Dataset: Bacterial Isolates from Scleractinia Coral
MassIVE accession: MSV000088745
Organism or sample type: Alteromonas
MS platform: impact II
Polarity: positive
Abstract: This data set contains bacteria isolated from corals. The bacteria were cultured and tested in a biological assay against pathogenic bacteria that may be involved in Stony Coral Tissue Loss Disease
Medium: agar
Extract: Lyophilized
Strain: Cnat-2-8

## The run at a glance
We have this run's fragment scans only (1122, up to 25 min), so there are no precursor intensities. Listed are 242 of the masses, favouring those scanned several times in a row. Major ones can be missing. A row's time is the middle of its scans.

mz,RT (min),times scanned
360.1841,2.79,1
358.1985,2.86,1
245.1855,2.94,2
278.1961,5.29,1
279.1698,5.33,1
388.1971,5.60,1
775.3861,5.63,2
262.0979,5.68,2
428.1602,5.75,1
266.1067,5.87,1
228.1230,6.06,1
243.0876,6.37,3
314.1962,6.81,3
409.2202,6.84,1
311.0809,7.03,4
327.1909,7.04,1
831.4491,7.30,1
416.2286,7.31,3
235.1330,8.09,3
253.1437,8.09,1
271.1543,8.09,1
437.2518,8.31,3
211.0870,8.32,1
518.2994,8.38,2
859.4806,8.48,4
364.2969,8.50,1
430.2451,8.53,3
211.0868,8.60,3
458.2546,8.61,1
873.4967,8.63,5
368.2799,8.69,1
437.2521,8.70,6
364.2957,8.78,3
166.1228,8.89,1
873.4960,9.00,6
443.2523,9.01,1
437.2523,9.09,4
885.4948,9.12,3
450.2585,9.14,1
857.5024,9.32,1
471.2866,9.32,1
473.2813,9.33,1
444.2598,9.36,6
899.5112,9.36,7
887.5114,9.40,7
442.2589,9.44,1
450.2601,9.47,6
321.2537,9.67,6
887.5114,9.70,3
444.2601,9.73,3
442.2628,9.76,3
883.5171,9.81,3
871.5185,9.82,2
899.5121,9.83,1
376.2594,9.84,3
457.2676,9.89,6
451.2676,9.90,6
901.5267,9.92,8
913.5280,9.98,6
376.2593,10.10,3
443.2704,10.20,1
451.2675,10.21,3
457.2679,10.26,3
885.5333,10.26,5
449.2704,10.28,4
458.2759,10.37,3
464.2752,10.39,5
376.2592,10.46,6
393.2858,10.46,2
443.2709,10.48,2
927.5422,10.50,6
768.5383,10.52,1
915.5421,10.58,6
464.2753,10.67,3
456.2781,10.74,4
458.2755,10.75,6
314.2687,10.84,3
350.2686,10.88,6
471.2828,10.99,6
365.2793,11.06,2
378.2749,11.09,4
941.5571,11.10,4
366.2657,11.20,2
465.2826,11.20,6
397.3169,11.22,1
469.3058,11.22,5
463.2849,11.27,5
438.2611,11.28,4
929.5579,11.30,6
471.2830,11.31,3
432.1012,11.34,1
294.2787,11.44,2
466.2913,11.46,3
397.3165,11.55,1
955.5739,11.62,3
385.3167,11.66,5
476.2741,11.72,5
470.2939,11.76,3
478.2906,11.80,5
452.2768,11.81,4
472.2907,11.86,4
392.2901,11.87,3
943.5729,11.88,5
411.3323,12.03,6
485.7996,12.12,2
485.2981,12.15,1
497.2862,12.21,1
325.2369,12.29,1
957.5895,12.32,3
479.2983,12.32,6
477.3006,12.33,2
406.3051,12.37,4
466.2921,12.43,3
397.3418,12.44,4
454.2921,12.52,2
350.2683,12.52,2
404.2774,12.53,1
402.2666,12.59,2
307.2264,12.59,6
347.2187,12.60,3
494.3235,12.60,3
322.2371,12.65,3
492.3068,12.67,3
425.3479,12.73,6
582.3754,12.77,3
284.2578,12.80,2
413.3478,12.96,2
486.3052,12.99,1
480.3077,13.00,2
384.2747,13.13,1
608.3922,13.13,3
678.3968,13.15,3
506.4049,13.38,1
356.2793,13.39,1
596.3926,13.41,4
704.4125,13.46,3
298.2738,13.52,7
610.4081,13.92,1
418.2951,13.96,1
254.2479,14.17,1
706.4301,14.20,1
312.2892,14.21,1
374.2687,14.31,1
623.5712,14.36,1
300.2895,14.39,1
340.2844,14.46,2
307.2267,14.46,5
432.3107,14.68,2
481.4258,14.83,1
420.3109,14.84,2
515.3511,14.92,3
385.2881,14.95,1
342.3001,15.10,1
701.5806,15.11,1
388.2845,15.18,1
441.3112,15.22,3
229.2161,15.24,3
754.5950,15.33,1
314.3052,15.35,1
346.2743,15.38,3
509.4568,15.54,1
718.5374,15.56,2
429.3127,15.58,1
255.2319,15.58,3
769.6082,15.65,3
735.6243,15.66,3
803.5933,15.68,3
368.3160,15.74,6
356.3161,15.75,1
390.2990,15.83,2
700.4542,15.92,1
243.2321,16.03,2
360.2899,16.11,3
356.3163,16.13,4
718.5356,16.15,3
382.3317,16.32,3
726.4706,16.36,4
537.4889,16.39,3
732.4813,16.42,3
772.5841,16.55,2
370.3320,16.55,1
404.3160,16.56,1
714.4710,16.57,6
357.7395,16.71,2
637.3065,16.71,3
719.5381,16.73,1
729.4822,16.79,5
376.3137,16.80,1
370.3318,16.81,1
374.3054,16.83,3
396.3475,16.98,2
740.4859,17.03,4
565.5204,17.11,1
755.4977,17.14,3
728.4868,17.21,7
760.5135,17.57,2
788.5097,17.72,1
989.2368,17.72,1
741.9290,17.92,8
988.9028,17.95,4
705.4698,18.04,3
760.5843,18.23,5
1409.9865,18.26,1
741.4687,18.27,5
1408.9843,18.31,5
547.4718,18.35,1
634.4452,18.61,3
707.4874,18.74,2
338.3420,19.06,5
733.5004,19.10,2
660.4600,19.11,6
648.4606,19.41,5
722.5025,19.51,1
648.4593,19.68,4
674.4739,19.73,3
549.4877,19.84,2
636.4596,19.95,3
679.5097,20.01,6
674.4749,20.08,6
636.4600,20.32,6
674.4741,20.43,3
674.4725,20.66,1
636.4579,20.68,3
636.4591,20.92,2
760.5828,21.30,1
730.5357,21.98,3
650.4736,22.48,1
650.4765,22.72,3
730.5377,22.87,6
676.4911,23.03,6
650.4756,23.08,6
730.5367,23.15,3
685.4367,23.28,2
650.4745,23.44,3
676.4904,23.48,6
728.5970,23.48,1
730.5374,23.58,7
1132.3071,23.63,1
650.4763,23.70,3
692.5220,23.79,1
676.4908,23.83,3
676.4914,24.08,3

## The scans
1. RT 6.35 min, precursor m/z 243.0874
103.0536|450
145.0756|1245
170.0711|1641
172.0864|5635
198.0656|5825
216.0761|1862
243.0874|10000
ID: Level 2: lumichrome | C12H10N4O2 | [M+H]+ | Cc1cc2nc3nc(O)nc(O)c3nc2cc1C.
Fragment ions:
  m/z 103.0536 C8H7+ loss of C4H4N4O2
  m/z 145.0756 C9H9N2+ loss of C3H2N2O2
  m/z 170.0711 C10H8N3+ loss of C2H3NO2
  m/z 172.0864 C10H10N3+ loss of C2HNO2
  m/z 198.0656 C11H8N3O+ loss of CH3NO
  m/z 216.0761 C11H10N3O2+ loss of HCN
  m/z 243.0874 precursor

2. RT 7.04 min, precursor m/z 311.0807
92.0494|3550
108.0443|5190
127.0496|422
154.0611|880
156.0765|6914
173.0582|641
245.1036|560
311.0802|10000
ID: Neutral formula C12H14N4O4S ([M+H]+); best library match Sulfadimethoxine, SMILES COc1cc(NS(=O)(=O)c2ccc(N)cc2)nc(OC)n1.
Fragment ions:
  m/z 92.0494 C6H6N+ (piece *c1ccc(N)cc1)
  m/z 108.0443 C6H6NO+
  m/z 127.0496 C5H7N2O2+ loss of C7H8N2O2S
  m/z 154.0611 C6H8N3O2+ (piece *Nc1cc(OC)nc(OC)n1)
  m/z 156.0765 C6H10N3O2+ (piece *Nc1cc(OC)nc(OC)n1)
  m/z 245.1036 C12H13N4O2+ loss of H2O2S
  m/z 311.0802 precursor

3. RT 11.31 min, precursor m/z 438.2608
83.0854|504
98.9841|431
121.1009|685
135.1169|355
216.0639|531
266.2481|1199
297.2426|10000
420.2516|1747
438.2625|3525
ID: LPE 15:1, C20H40NO7P, [M+H]+; lysophosphatidylethanolamine by its class-specific fragments.
Fragment ions:
  m/z 83.0854 C6H11+
  m/z 98.9841 H4O4P+
  m/z 121.1009 C9H13+
  m/z 266.2481 C17H32NO+ loss of C3H9O6P
  m/z 297.2426 C18H33O3+ loss of C2H8NO4P
  m/z 420.2516 C20H39NO6P+ loss of H2O
  m/z 438.2625 precursor

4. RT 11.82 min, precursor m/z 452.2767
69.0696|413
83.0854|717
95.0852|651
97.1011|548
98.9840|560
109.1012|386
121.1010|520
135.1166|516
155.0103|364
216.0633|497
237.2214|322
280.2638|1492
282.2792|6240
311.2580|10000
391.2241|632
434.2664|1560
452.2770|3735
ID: lysophosphatidylethanolamine; LPE 16:1; C21H42NO7P; [M+H]+.
Fragment ions:
  m/z 69.0696 C5H9+
  m/z 83.0854 C6H11+
  m/z 95.0852 C7H11+
  m/z 97.1011 C7H13+
  m/z 98.9840 H4O4P+
  m/z 121.1010 C9H13+
  m/z 135.1166 C10H15+
  m/z 216.0633 C5H15NO6P+
  m/z 280.2638 C18H34NO+ loss of C3H9O6P
  m/z 282.2792 C18H36NO+ loss of C3H7O6P
  m/z 311.2580 C19H35O3+ loss of C2H8NO4P
  m/z 391.2241 C19H36O6P+ loss of C2H7NO
  m/z 434.2664 C21H41NO6P+ loss of H2O
  m/z 452.2770 precursor

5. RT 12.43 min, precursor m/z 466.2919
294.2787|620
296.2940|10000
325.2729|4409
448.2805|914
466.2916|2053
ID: [M+H]+ of LPE 17:1, C22H44NO7P (rule-based lipid annotation).
Fragment ions:
  m/z 294.2787 C19H36NO+ loss of C3H9O6P
  m/z 296.2940 C19H38NO+ loss of C3H7O6P
  m/z 325.2729 C20H37O3+ loss of C2H8NO4P
  m/z 448.2805 C22H43NO6P+ loss of H2O
  m/z 466.2916 precursor

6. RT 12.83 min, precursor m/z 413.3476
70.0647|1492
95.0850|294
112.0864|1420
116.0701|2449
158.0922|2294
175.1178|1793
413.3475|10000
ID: [M+H]+ of C22H44N4O3; probably C16:0 N-Acyl Arginine, CCCCCCCCCCCCCCCC(=O)NC(CCCN=C(N)N)C(=O)O or a near isomer. Likely class: Carboxylic acids and derivatives.
Fragment ions:
  m/z 70.0647 C4H8N+
  m/z 95.0850 C7H11+
  m/z 112.0864 C5H10N3+
  m/z 116.0701 C5H10NO2+
  m/z 158.0922 C6H12N3O2+
  m/z 175.1178 C6H15N4O2+
  m/z 413.3475 precursor
Ranked candidates for C22H44N4O3 [M+H]+:
  C16:0 N-Acyl Arginine, CCCCCCCCCCCCCCCC(=O)NC(CCCN=C(N)N)C(=O)O, p=0.46
  CCCCCCCCCCCCCCCC(=O)N(CCCC(N)C(=O)O)C(=N)N, p=0.05
  not listed, p=0.49

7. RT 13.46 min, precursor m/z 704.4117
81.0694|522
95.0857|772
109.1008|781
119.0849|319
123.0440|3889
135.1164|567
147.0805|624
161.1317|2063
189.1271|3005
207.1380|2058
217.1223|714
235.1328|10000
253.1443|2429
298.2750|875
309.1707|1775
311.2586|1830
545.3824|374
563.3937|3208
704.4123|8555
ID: A weak lead: PE 30:4;O3, C35H62NO11P, [M+H]+.
Fragment ions:
  m/z 81.0694 C6H9+
  m/z 95.0857 C7H11+
  m/z 109.1008 C8H13+
  m/z 123.0440 C7H7O2+
  m/z 135.1164 C10H15+
  m/z 147.0805 C10H11O+
  m/z 161.1317 C12H17+
  m/z 189.1271 C13H17O+
  m/z 207.1380 C13H19O2+
  m/z 217.1223 C14H17O2+
  m/z 235.1328 C14H19O3+
  m/z 311.2586 C19H35O3+
  m/z 563.3937 C33H55O7+ loss of C2H8NO4P
  m/z 704.4123 precursor

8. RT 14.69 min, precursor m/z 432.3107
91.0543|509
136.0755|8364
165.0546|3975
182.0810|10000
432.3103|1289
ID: Likely the lipid FA 17:1 amide of tyrosine (C26H41NO4, [M+H]+).
Fragment ions:
  m/z 91.0543 C7H7+
  m/z 136.0755 C8H10NO+
  m/z 165.0546 C9H9O3+
  m/z 182.0810 C9H12NO3+
  m/z 432.3103 precursor

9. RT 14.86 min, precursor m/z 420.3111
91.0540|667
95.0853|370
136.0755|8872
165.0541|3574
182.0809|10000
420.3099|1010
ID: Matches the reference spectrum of Tyr-C16:0. Formula C25H41NO4, ion [M+H]+, structure CCCCCCCCCCCCCCCC(=O)NC(Cc1ccc(O)cc1)C(=O)O. Branching and double-bond position are not determined by this spectrum.
Fragment ions:
  m/z 91.0540 C7H7+
  m/z 95.0853 C7H11+
  m/z 136.0755 C8H10NO+
  m/z 165.0541 C9H9O3+
  m/z 182.0809 C9H12NO3+
  m/z 420.3099 precursor

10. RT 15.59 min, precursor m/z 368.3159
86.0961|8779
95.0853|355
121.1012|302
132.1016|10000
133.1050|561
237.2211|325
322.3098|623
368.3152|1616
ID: Lipid FA 16:1 amide of leucine (C22H41NO3, [M+H]+), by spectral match.
Fragment ions:
  m/z 86.0961 C5H12N+
  m/z 95.0853 C7H11+
  m/z 121.1012 C9H13+
  m/z 132.1016 C6H14NO2+
  m/z 237.2211 C16H29O+ loss of C6H13NO2
  m/z 322.3098 C21H40NO+ loss of CH2O2
  m/z 368.3152 precursor

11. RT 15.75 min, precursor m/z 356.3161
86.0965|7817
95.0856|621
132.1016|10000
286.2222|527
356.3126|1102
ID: [M+H]+ of C21H41NO3; a weak lead is 4-methyl-2-(pentadecanoylamino)pentanoic acid, CCCCCCCCCCCCCCC(=O)NC(CC(C)C)C(=O)O or something close to it. This structure is predicted, not taken from a compound database. Likely class: Carboxylic acids and derivatives.
Fragment ions:
  m/z 86.0965 C5H12N+
  m/z 95.0856 C7H11+
  m/z 132.1016 C6H14NO2+
  m/z 356.3126 precursor

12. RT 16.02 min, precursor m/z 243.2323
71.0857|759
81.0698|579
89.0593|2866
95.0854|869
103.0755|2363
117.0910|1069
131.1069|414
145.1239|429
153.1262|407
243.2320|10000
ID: [M+H]+ of C15H30O2; probably Pentadecanoic acid, CCCCCCCCCCCCCCC(=O)O or a near isomer.
Fragment ions:
  m/z 71.0857 C5H11+ loss of C10H20O2
  m/z 81.0698 C6H9+
  m/z 95.0854 C7H11+
  m/z 103.0755 C5H11O2+ loss of C10H20
  m/z 117.0910 C6H13O2+ loss of C9H18
  m/z 131.1069 C7H15O2+ loss of C8H16
  m/z 243.2320 precursor
Ranked candidates for C15H30O2 [M+H]+:
  Pentadecanoic acid, CCCCCCCCCCCCCCC(=O)O, p=0.38
  Methyl tetradecanoate, CCCCCCCCCCCCCC(=O)OC, p=0.07
  not listed, p=0.55

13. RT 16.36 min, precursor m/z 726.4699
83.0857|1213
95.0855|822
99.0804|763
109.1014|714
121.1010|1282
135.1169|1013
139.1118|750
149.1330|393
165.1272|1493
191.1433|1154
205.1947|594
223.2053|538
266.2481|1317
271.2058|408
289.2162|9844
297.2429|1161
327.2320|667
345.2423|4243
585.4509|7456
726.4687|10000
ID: Likely the lipid PE 34:5;O (C39H68NO9P, [M+H]+).
Fragment ions:
  m/z 83.0857 C6H11+
  m/z 95.0855 C7H11+
  m/z 99.0804 C6H11O+
  m/z 109.1014 C8H13+
  m/z 121.1010 C9H13+
  m/z 135.1169 C10H15+
  m/z 139.1118 C9H15O+
  m/z 165.1272 C11H17O+
  m/z 191.1433 C13H19O+
  m/z 205.1947 C15H25+
  m/z 223.2053 C15H27O+
  m/z 266.2481 C17H32NO+
  m/z 271.2058 C19H27O+
  m/z 289.2162 C19H29O2+
  m/z 297.2429 C18H33O3+
  m/z 327.2320 C22H31O2+
  m/z 345.2423 C22H33O3+
  m/z 585.4509 C37H61O5+ loss of C2H8NO4P
  m/z 726.4687 precursor

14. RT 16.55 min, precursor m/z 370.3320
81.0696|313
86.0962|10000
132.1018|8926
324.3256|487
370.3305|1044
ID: [M+H]+ of C22H43NO3; a weak lead is Leu-C16:0, CCCCCCCCCCCCCCCC(=O)NC(CC(C)C)C(=O)O or something close to it.
Fragment ions:
  m/z 86.0962 C5H12N+
  m/z 132.1018 C6H14NO2+
  m/z 324.3256 C21H42NO+ loss of CH2O2
  m/z 370.3305 precursor
Ranked candidates for C22H43NO3 [M+H]+:
  Leu-C16:0, CCCCCCCCCCCCCCCC(=O)NC(CC(C)C)C(=O)O, p=0.40
  N-Palmitoyl isoleucine, CCCCCCCCCCCCCCCC(=O)NC(C(=O)O)C(C)CC, p=0.15
  not listed, p=0.45

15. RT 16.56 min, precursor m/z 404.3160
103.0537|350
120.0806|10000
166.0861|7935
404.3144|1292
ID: [M+H]+ of C25H41NO3; probably Phe-C16:0, CCCCCCCCCCCCCCCC(=O)NC(Cc1ccccc1)C(=O)O or a near isomer.
Fragment ions:
  m/z 120.0806 C8H10N+
  m/z 166.0861 C9H12NO2+
  m/z 404.3144 precursor

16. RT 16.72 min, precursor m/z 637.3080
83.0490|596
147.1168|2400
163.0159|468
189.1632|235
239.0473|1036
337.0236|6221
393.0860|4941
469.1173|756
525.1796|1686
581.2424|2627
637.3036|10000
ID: [M+H]+ of C33H50O8P2; best candidate, uncertain: CC(C)(C)c1ccc(OP2(=O)OCC3(CO2)COP(=O)(Oc2ccc(C(C)(C)C)cc2C(C)(C)C)OC3)c(C(C)(C)C)c1.
Fragment ions:
  m/z 83.0490 C5H7O+
  m/z 147.1168 C11H15+
  m/z 163.0159 C5H8O4P+
  m/z 239.0473 C11H12O4P+
  m/z 337.0236 C11H15O8P2+
  m/z 393.0860 C15H23O8P2+
  m/z 469.1173 C21H27O8P2+ loss of C12H24
  m/z 525.1796 C25H35O8P2+ loss of C8H16
  m/z 581.2424 C29H43O8P2+ loss of C4H8
  m/z 637.3036 precursor
Ranked candidates for C33H50O8P2 [M+H]+:
  CC(C)(C)c1ccc(OP2(=O)OCC3(CO2)COP(=O)(Oc2ccc(C(C)(C)C)cc2C(C)(C)C)OC3)c(C(C)(C)C)c1, p=0.64
  not listed, p=0.36

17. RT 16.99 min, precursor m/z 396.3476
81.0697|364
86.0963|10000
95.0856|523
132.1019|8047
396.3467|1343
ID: [M+H]+ of FA 18:1 amide of leucine, C24H45NO3; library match, given at the level the spectrum supports.
Fragment ions:
  m/z 81.0697 C6H9+
  m/z 86.0963 C5H12N+
  m/z 95.0856 C7H11+
  m/z 132.1019 C6H14NO2+
  m/z 396.3467 precursor

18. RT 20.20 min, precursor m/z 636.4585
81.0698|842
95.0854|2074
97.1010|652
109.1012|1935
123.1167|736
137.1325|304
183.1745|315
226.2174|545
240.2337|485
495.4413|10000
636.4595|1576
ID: Lipid: PE 28:0 (C33H66NO8P, [M+H]+).
Fragment ions:
  m/z 81.0698 C6H9+
  m/z 95.0854 C7H11+
  m/z 97.1010 C7H13+
  m/z 109.1012 C8H13+
  m/z 123.1167 C9H15+
  m/z 495.4413 C31H59O4+ loss of C2H8NO4P
  m/z 636.4595 precursor

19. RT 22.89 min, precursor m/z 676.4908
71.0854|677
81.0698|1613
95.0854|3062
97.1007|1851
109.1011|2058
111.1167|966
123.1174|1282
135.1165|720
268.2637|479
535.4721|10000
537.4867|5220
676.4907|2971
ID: PE 31:1, C36H70NO8P, [M+H]+; phosphatidylethanolamine by its class-specific fragments.
Fragment ions:
  m/z 71.0854 C5H11+
  m/z 81.0698 C6H9+
  m/z 95.0854 C7H11+
  m/z 97.1007 C7H13+
  m/z 109.1011 C8H13+
  m/z 111.1167 C8H15+
  m/z 123.1174 C9H15+
  m/z 135.1165 C10H15+
  m/z 268.2637 C17H34NO+
  m/z 535.4721 C34H63O4+ loss of C2H8NO4P
  m/z 537.4867 C34H65O4+ loss of C2H6NO4P
  m/z 676.4907 precursor

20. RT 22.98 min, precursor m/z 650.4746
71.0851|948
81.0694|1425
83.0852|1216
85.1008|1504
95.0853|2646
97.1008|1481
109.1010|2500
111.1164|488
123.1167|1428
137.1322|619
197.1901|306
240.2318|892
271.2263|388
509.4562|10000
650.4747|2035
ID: PE 29:0, C34H68NO8P, [M+H]+; phosphatidylethanolamine by its class-specific fragments.
Fragment ions:
  m/z 71.0851 C5H11+
  m/z 81.0694 C6H9+
  m/z 83.0852 C6H11+
  m/z 85.1008 C6H13+
  m/z 95.0853 C7H11+
  m/z 97.1008 C7H13+
  m/z 109.1010 C8H13+
  m/z 111.1164 C8H15+
  m/z 123.1167 C9H15+
  m/z 137.1322 C10H17+
  m/z 240.2318 C15H30NO+
  m/z 509.4562 C32H61O4+ loss of C2H8NO4P
  m/z 650.4747 precursor

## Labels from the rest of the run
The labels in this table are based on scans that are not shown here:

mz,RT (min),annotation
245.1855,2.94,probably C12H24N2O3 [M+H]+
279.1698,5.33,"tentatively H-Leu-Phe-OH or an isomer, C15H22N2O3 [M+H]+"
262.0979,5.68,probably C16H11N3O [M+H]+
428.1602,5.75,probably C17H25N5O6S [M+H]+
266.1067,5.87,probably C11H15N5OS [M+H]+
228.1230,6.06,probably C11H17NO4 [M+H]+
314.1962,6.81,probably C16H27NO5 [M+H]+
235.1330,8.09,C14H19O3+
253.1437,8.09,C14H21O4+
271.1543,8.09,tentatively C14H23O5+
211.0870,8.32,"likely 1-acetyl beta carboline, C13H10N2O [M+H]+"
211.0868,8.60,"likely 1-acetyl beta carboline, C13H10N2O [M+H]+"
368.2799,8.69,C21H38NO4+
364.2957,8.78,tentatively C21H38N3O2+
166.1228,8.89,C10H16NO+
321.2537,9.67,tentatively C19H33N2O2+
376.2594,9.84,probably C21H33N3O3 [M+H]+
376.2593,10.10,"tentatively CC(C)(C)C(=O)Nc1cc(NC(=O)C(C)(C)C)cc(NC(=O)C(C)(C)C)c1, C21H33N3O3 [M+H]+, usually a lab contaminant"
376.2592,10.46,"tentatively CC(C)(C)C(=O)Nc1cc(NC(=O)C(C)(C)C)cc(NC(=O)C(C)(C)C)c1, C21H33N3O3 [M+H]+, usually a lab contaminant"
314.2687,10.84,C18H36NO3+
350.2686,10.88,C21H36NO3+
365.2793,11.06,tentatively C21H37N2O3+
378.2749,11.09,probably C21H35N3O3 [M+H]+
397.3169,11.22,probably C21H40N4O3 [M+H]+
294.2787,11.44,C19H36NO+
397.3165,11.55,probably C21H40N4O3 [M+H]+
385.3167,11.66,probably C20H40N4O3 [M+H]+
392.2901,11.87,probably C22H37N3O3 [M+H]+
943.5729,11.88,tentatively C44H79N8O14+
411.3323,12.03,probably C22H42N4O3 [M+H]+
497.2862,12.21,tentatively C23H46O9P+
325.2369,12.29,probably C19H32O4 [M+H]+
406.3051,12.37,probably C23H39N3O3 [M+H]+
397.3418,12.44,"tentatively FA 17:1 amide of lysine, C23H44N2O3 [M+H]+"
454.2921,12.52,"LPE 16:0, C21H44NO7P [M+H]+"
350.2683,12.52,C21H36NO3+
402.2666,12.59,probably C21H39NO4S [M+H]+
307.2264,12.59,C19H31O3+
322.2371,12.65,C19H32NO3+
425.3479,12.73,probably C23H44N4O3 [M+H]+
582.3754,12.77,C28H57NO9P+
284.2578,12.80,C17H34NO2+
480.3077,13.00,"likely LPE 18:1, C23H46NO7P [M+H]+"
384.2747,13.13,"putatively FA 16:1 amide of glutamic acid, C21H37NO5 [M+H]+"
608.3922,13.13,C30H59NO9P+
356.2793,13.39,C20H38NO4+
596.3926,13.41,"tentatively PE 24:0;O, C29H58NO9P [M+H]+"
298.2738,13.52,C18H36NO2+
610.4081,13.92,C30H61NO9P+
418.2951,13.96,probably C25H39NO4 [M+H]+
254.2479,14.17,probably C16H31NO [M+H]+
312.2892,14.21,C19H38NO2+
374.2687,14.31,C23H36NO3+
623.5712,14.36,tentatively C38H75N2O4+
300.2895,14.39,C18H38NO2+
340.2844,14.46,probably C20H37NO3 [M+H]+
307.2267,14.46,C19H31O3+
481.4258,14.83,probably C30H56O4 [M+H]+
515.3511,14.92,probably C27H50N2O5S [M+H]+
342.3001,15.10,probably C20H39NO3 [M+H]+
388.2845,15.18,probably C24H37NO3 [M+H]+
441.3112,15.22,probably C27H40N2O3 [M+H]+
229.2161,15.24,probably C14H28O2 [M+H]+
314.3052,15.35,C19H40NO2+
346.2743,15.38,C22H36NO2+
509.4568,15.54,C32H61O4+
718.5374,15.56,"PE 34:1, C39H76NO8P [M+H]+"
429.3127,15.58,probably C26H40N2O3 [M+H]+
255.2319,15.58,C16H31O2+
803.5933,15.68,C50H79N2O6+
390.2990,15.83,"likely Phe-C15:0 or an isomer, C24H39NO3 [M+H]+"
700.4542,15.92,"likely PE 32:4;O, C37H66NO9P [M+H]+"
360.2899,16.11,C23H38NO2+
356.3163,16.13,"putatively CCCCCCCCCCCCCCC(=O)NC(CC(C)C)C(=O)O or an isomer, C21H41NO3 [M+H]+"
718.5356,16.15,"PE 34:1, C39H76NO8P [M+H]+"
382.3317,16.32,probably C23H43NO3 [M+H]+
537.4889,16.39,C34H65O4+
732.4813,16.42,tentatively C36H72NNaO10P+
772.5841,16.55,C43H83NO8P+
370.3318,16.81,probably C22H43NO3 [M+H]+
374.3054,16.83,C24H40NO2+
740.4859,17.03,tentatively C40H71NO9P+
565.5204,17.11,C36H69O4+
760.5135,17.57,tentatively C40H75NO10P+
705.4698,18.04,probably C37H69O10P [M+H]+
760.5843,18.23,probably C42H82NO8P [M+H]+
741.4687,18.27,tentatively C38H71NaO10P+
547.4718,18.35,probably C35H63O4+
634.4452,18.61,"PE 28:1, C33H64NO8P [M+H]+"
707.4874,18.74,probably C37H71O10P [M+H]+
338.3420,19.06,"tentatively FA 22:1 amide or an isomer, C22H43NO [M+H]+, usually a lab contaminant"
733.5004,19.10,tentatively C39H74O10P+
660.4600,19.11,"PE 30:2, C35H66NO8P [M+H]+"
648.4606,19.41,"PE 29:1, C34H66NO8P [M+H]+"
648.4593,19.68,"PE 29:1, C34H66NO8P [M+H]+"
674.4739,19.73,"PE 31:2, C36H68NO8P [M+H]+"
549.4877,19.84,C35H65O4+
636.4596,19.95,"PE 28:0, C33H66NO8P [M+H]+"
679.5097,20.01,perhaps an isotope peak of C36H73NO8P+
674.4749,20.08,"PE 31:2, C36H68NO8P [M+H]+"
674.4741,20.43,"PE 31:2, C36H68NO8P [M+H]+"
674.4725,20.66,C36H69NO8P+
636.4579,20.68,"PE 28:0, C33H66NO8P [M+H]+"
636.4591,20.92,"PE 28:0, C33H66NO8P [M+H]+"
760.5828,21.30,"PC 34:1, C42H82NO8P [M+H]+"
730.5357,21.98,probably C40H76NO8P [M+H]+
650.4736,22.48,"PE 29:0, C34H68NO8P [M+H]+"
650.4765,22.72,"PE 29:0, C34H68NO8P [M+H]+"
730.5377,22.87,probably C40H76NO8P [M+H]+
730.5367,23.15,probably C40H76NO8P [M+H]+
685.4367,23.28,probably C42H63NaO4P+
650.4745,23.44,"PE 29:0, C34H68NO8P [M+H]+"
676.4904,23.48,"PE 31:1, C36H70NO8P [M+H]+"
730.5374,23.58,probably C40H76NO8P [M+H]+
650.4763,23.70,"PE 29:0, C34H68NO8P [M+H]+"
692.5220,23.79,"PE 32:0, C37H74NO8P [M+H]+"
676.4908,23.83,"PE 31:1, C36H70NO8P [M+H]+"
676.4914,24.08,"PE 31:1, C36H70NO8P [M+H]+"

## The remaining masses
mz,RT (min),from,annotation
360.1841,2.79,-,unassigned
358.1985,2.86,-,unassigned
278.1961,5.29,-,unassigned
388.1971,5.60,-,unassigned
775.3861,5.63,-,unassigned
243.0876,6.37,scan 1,"putatively lumichrome, C12H10N4O2 [M+H]+"
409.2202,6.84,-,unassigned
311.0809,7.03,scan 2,"putatively Sulfadimethoxine, C12H14N4O4S [M+H]+, often an added standard"
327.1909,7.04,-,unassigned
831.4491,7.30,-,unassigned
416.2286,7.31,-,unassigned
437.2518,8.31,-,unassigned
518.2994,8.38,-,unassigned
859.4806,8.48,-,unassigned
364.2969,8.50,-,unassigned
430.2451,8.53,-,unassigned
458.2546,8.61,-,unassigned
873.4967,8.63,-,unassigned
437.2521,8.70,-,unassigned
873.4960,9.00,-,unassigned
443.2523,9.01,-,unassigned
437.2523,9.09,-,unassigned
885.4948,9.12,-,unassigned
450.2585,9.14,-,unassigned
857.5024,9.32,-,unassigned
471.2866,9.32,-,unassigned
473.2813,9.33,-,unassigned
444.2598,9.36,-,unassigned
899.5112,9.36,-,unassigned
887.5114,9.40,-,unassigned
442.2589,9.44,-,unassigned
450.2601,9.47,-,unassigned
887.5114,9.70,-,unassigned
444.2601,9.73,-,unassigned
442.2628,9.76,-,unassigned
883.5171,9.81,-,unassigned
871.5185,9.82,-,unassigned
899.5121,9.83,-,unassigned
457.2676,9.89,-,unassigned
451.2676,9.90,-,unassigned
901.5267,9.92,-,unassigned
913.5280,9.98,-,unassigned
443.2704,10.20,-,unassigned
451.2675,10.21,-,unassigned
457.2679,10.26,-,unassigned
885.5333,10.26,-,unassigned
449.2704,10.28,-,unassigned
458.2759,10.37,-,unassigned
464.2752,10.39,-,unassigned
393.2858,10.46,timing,"probably [M+NH4]+ of the molecule that gives 376.2592 (C21H33N3O3), usually a lab contaminant"
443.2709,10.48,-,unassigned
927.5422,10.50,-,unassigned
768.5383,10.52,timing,"probably [2M+NH4]+ of the molecule that gives 376.2592 (C21H33N3O3), usually a lab contaminant"
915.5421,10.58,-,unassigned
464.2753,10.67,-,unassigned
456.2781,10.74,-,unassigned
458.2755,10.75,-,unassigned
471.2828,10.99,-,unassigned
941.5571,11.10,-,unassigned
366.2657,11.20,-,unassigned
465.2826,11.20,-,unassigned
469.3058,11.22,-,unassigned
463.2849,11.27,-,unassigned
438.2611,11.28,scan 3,"LPE 15:1, C20H40NO7P [M+H]+"
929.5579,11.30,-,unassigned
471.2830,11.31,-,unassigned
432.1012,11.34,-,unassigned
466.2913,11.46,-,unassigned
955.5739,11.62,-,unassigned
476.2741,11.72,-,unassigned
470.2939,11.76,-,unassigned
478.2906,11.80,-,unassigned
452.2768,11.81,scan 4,"LPE 16:1, C21H42NO7P [M+H]+"
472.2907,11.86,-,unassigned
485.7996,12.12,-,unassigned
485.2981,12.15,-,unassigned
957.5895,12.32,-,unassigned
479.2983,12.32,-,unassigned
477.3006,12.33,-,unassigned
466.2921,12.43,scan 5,"LPE 17:1, C22H44NO7P [M+H]+"
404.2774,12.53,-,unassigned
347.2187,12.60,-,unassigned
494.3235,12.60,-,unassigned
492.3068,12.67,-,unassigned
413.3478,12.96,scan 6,"likely C16:0 N-Acyl Arginine or an isomer, C22H44N4O3 [M+H]+"
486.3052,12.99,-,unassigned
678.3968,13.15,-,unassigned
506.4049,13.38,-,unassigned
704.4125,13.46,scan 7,"tentatively PE 30:4;O3, C35H62NO11P [M+H]+"
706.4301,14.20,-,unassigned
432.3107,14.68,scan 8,"likely FA 17:1 amide of tyrosine, C26H41NO4 [M+H]+"
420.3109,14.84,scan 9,"putatively Tyr-C16:0 or an isomer, C25H41NO4 [M+H]+"
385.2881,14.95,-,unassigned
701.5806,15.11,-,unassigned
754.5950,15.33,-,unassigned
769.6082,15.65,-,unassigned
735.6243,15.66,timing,probably [2M+H]+ of the molecule that gives 368.3160 (putatively FA 16:1 amide of leucine)
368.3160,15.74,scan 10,"putatively FA 16:1 amide of leucine, C22H41NO3 [M+H]+"
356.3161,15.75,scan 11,"tentatively 4-methyl-2-(pentadecanoylamino)pentanoic acid or an isomer, C21H41NO3 [M+H]+"
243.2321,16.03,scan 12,"likely Pentadecanoic acid or an isomer, C15H30O2 [M+H]+"
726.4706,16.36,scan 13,"likely PE 34:5;O, C39H68NO9P [M+H]+"
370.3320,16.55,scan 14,"tentatively Leu-C16:0 or an isomer, C22H43NO3 [M+H]+"
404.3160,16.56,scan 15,"likely Phe-C16:0 or an isomer, C25H41NO3 [M+H]+"
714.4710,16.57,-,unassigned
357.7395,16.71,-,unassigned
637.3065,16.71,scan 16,"tentatively CC(C)(C)c1ccc(OP2(=O)OCC3(CO2)COP(=O)(Oc2ccc(C(C)(C)C)cc2C(C)(C)C)OC3)c(C(C)(C)C)c1, C33H50O8P2 [M+H]+, usually a lab contaminant"
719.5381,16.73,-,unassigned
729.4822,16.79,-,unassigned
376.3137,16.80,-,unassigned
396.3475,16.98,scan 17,"putatively FA 18:1 amide of leucine, C24H45NO3 [M+H]+"
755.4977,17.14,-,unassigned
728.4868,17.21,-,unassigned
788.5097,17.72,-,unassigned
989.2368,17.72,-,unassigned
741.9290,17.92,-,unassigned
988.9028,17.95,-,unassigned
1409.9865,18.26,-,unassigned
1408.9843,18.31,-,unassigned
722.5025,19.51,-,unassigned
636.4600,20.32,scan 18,"PE 28:0, C33H66NO8P [M+H]+"
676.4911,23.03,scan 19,"PE 31:1, C36H70NO8P [M+H]+"
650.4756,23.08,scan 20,"PE 29:0, C34H68NO8P [M+H]+"
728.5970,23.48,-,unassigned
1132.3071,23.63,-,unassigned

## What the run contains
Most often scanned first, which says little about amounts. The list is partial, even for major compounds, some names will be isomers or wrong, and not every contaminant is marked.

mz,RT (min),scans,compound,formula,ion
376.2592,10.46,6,"tentatively CC(C)(C)C(=O)Nc1cc(NC(=O)C(C)(C)C)cc(NC(=O)C(C)(C)C)c1, usually a lab contaminant",C21H33N3O3,[M+H]+
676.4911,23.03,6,PE 31:1,C36H70NO8P,[M+H]+
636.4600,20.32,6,PE 28:0,C33H66NO8P,[M+H]+
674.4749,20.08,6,PE 31:2,C36H68NO8P,[M+H]+
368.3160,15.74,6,putatively FA 16:1 amide of leucine,C22H41NO3,[M+H]+
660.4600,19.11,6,PE 30:2,C35H66NO8P,[M+H]+
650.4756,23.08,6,PE 29:0,C34H68NO8P,[M+H]+
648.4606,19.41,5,PE 29:1,C34H66NO8P,[M+H]+
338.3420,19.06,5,"tentatively FA 22:1 amide or an isomer, usually a lab contaminant",C22H43NO,[M+H]+
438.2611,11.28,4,LPE 15:1,C20H40NO7P,[M+H]+
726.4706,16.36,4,likely PE 34:5;O,C39H68NO9P,[M+H]+
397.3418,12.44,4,tentatively FA 17:1 amide of lysine,C23H44N2O3,[M+H]+
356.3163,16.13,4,putatively CCCCCCCCCCCCCCC(=O)NC(CC(C)C)C(=O)O or an isomer,C21H41NO3,[M+H]+
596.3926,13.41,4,tentatively PE 24:0;O,C29H58NO9P,[M+H]+
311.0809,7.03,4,"putatively Sulfadimethoxine, often an added standard",C12H14N4O4S,[M+H]+
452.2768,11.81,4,LPE 16:1,C21H42NO7P,[M+H]+
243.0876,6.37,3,putatively lumichrome,C12H10N4O2,[M+H]+
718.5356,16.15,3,PE 34:1,C39H76NO8P,[M+H]+
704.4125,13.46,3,tentatively PE 30:4;O3,C35H62NO11P,[M+H]+
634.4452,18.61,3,PE 28:1,C33H64NO8P,[M+H]+
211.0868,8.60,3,likely 1-acetyl beta carboline,C13H10N2O,[M+H]+
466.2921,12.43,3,LPE 17:1,C22H44NO7P,[M+H]+
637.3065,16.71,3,"tentatively CC(C)(C)c1ccc(OP2(=O)OCC3(CO2)COP(=O)(Oc2ccc(C(C)(C)C)cc2C(C)(C)C)OC3)c(C(C)(C)C)c1, usually a lab contaminant",C33H50O8P2,[M+H]+
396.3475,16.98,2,putatively FA 18:1 amide of leucine,C24H45NO3,[M+H]+
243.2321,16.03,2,likely Pentadecanoic acid or an isomer,C15H30O2,[M+H]+
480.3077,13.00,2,likely LPE 18:1,C23H46NO7P,[M+H]+
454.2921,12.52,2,LPE 16:0,C21H44NO7P,[M+H]+
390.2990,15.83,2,likely Phe-C15:0 or an isomer,C24H39NO3,[M+H]+
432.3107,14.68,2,likely FA 17:1 amide of tyrosine,C26H41NO4,[M+H]+
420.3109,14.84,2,putatively Tyr-C16:0 or an isomer,C25H41NO4,[M+H]+
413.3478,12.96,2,likely C16:0 N-Acyl Arginine or an isomer,C22H44N4O3,[M+H]+
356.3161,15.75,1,tentatively 4-methyl-2-(pentadecanoylamino)pentanoic acid or an isomer,C21H41NO3,[M+H]+
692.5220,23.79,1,PE 32:0,C37H74NO8P,[M+H]+
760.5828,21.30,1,PC 34:1,C42H82NO8P,[M+H]+
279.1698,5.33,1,tentatively H-Leu-Phe-OH or an isomer,C15H22N2O3,[M+H]+
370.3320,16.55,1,tentatively Leu-C16:0 or an isomer,C22H43NO3,[M+H]+
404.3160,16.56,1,likely Phe-C16:0 or an isomer,C25H41NO3,[M+H]+
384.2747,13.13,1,putatively FA 16:1 amide of glutamic acid,C21H37NO5,[M+H]+
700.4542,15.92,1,likely PE 32:4;O,C37H66NO9P,[M+H]+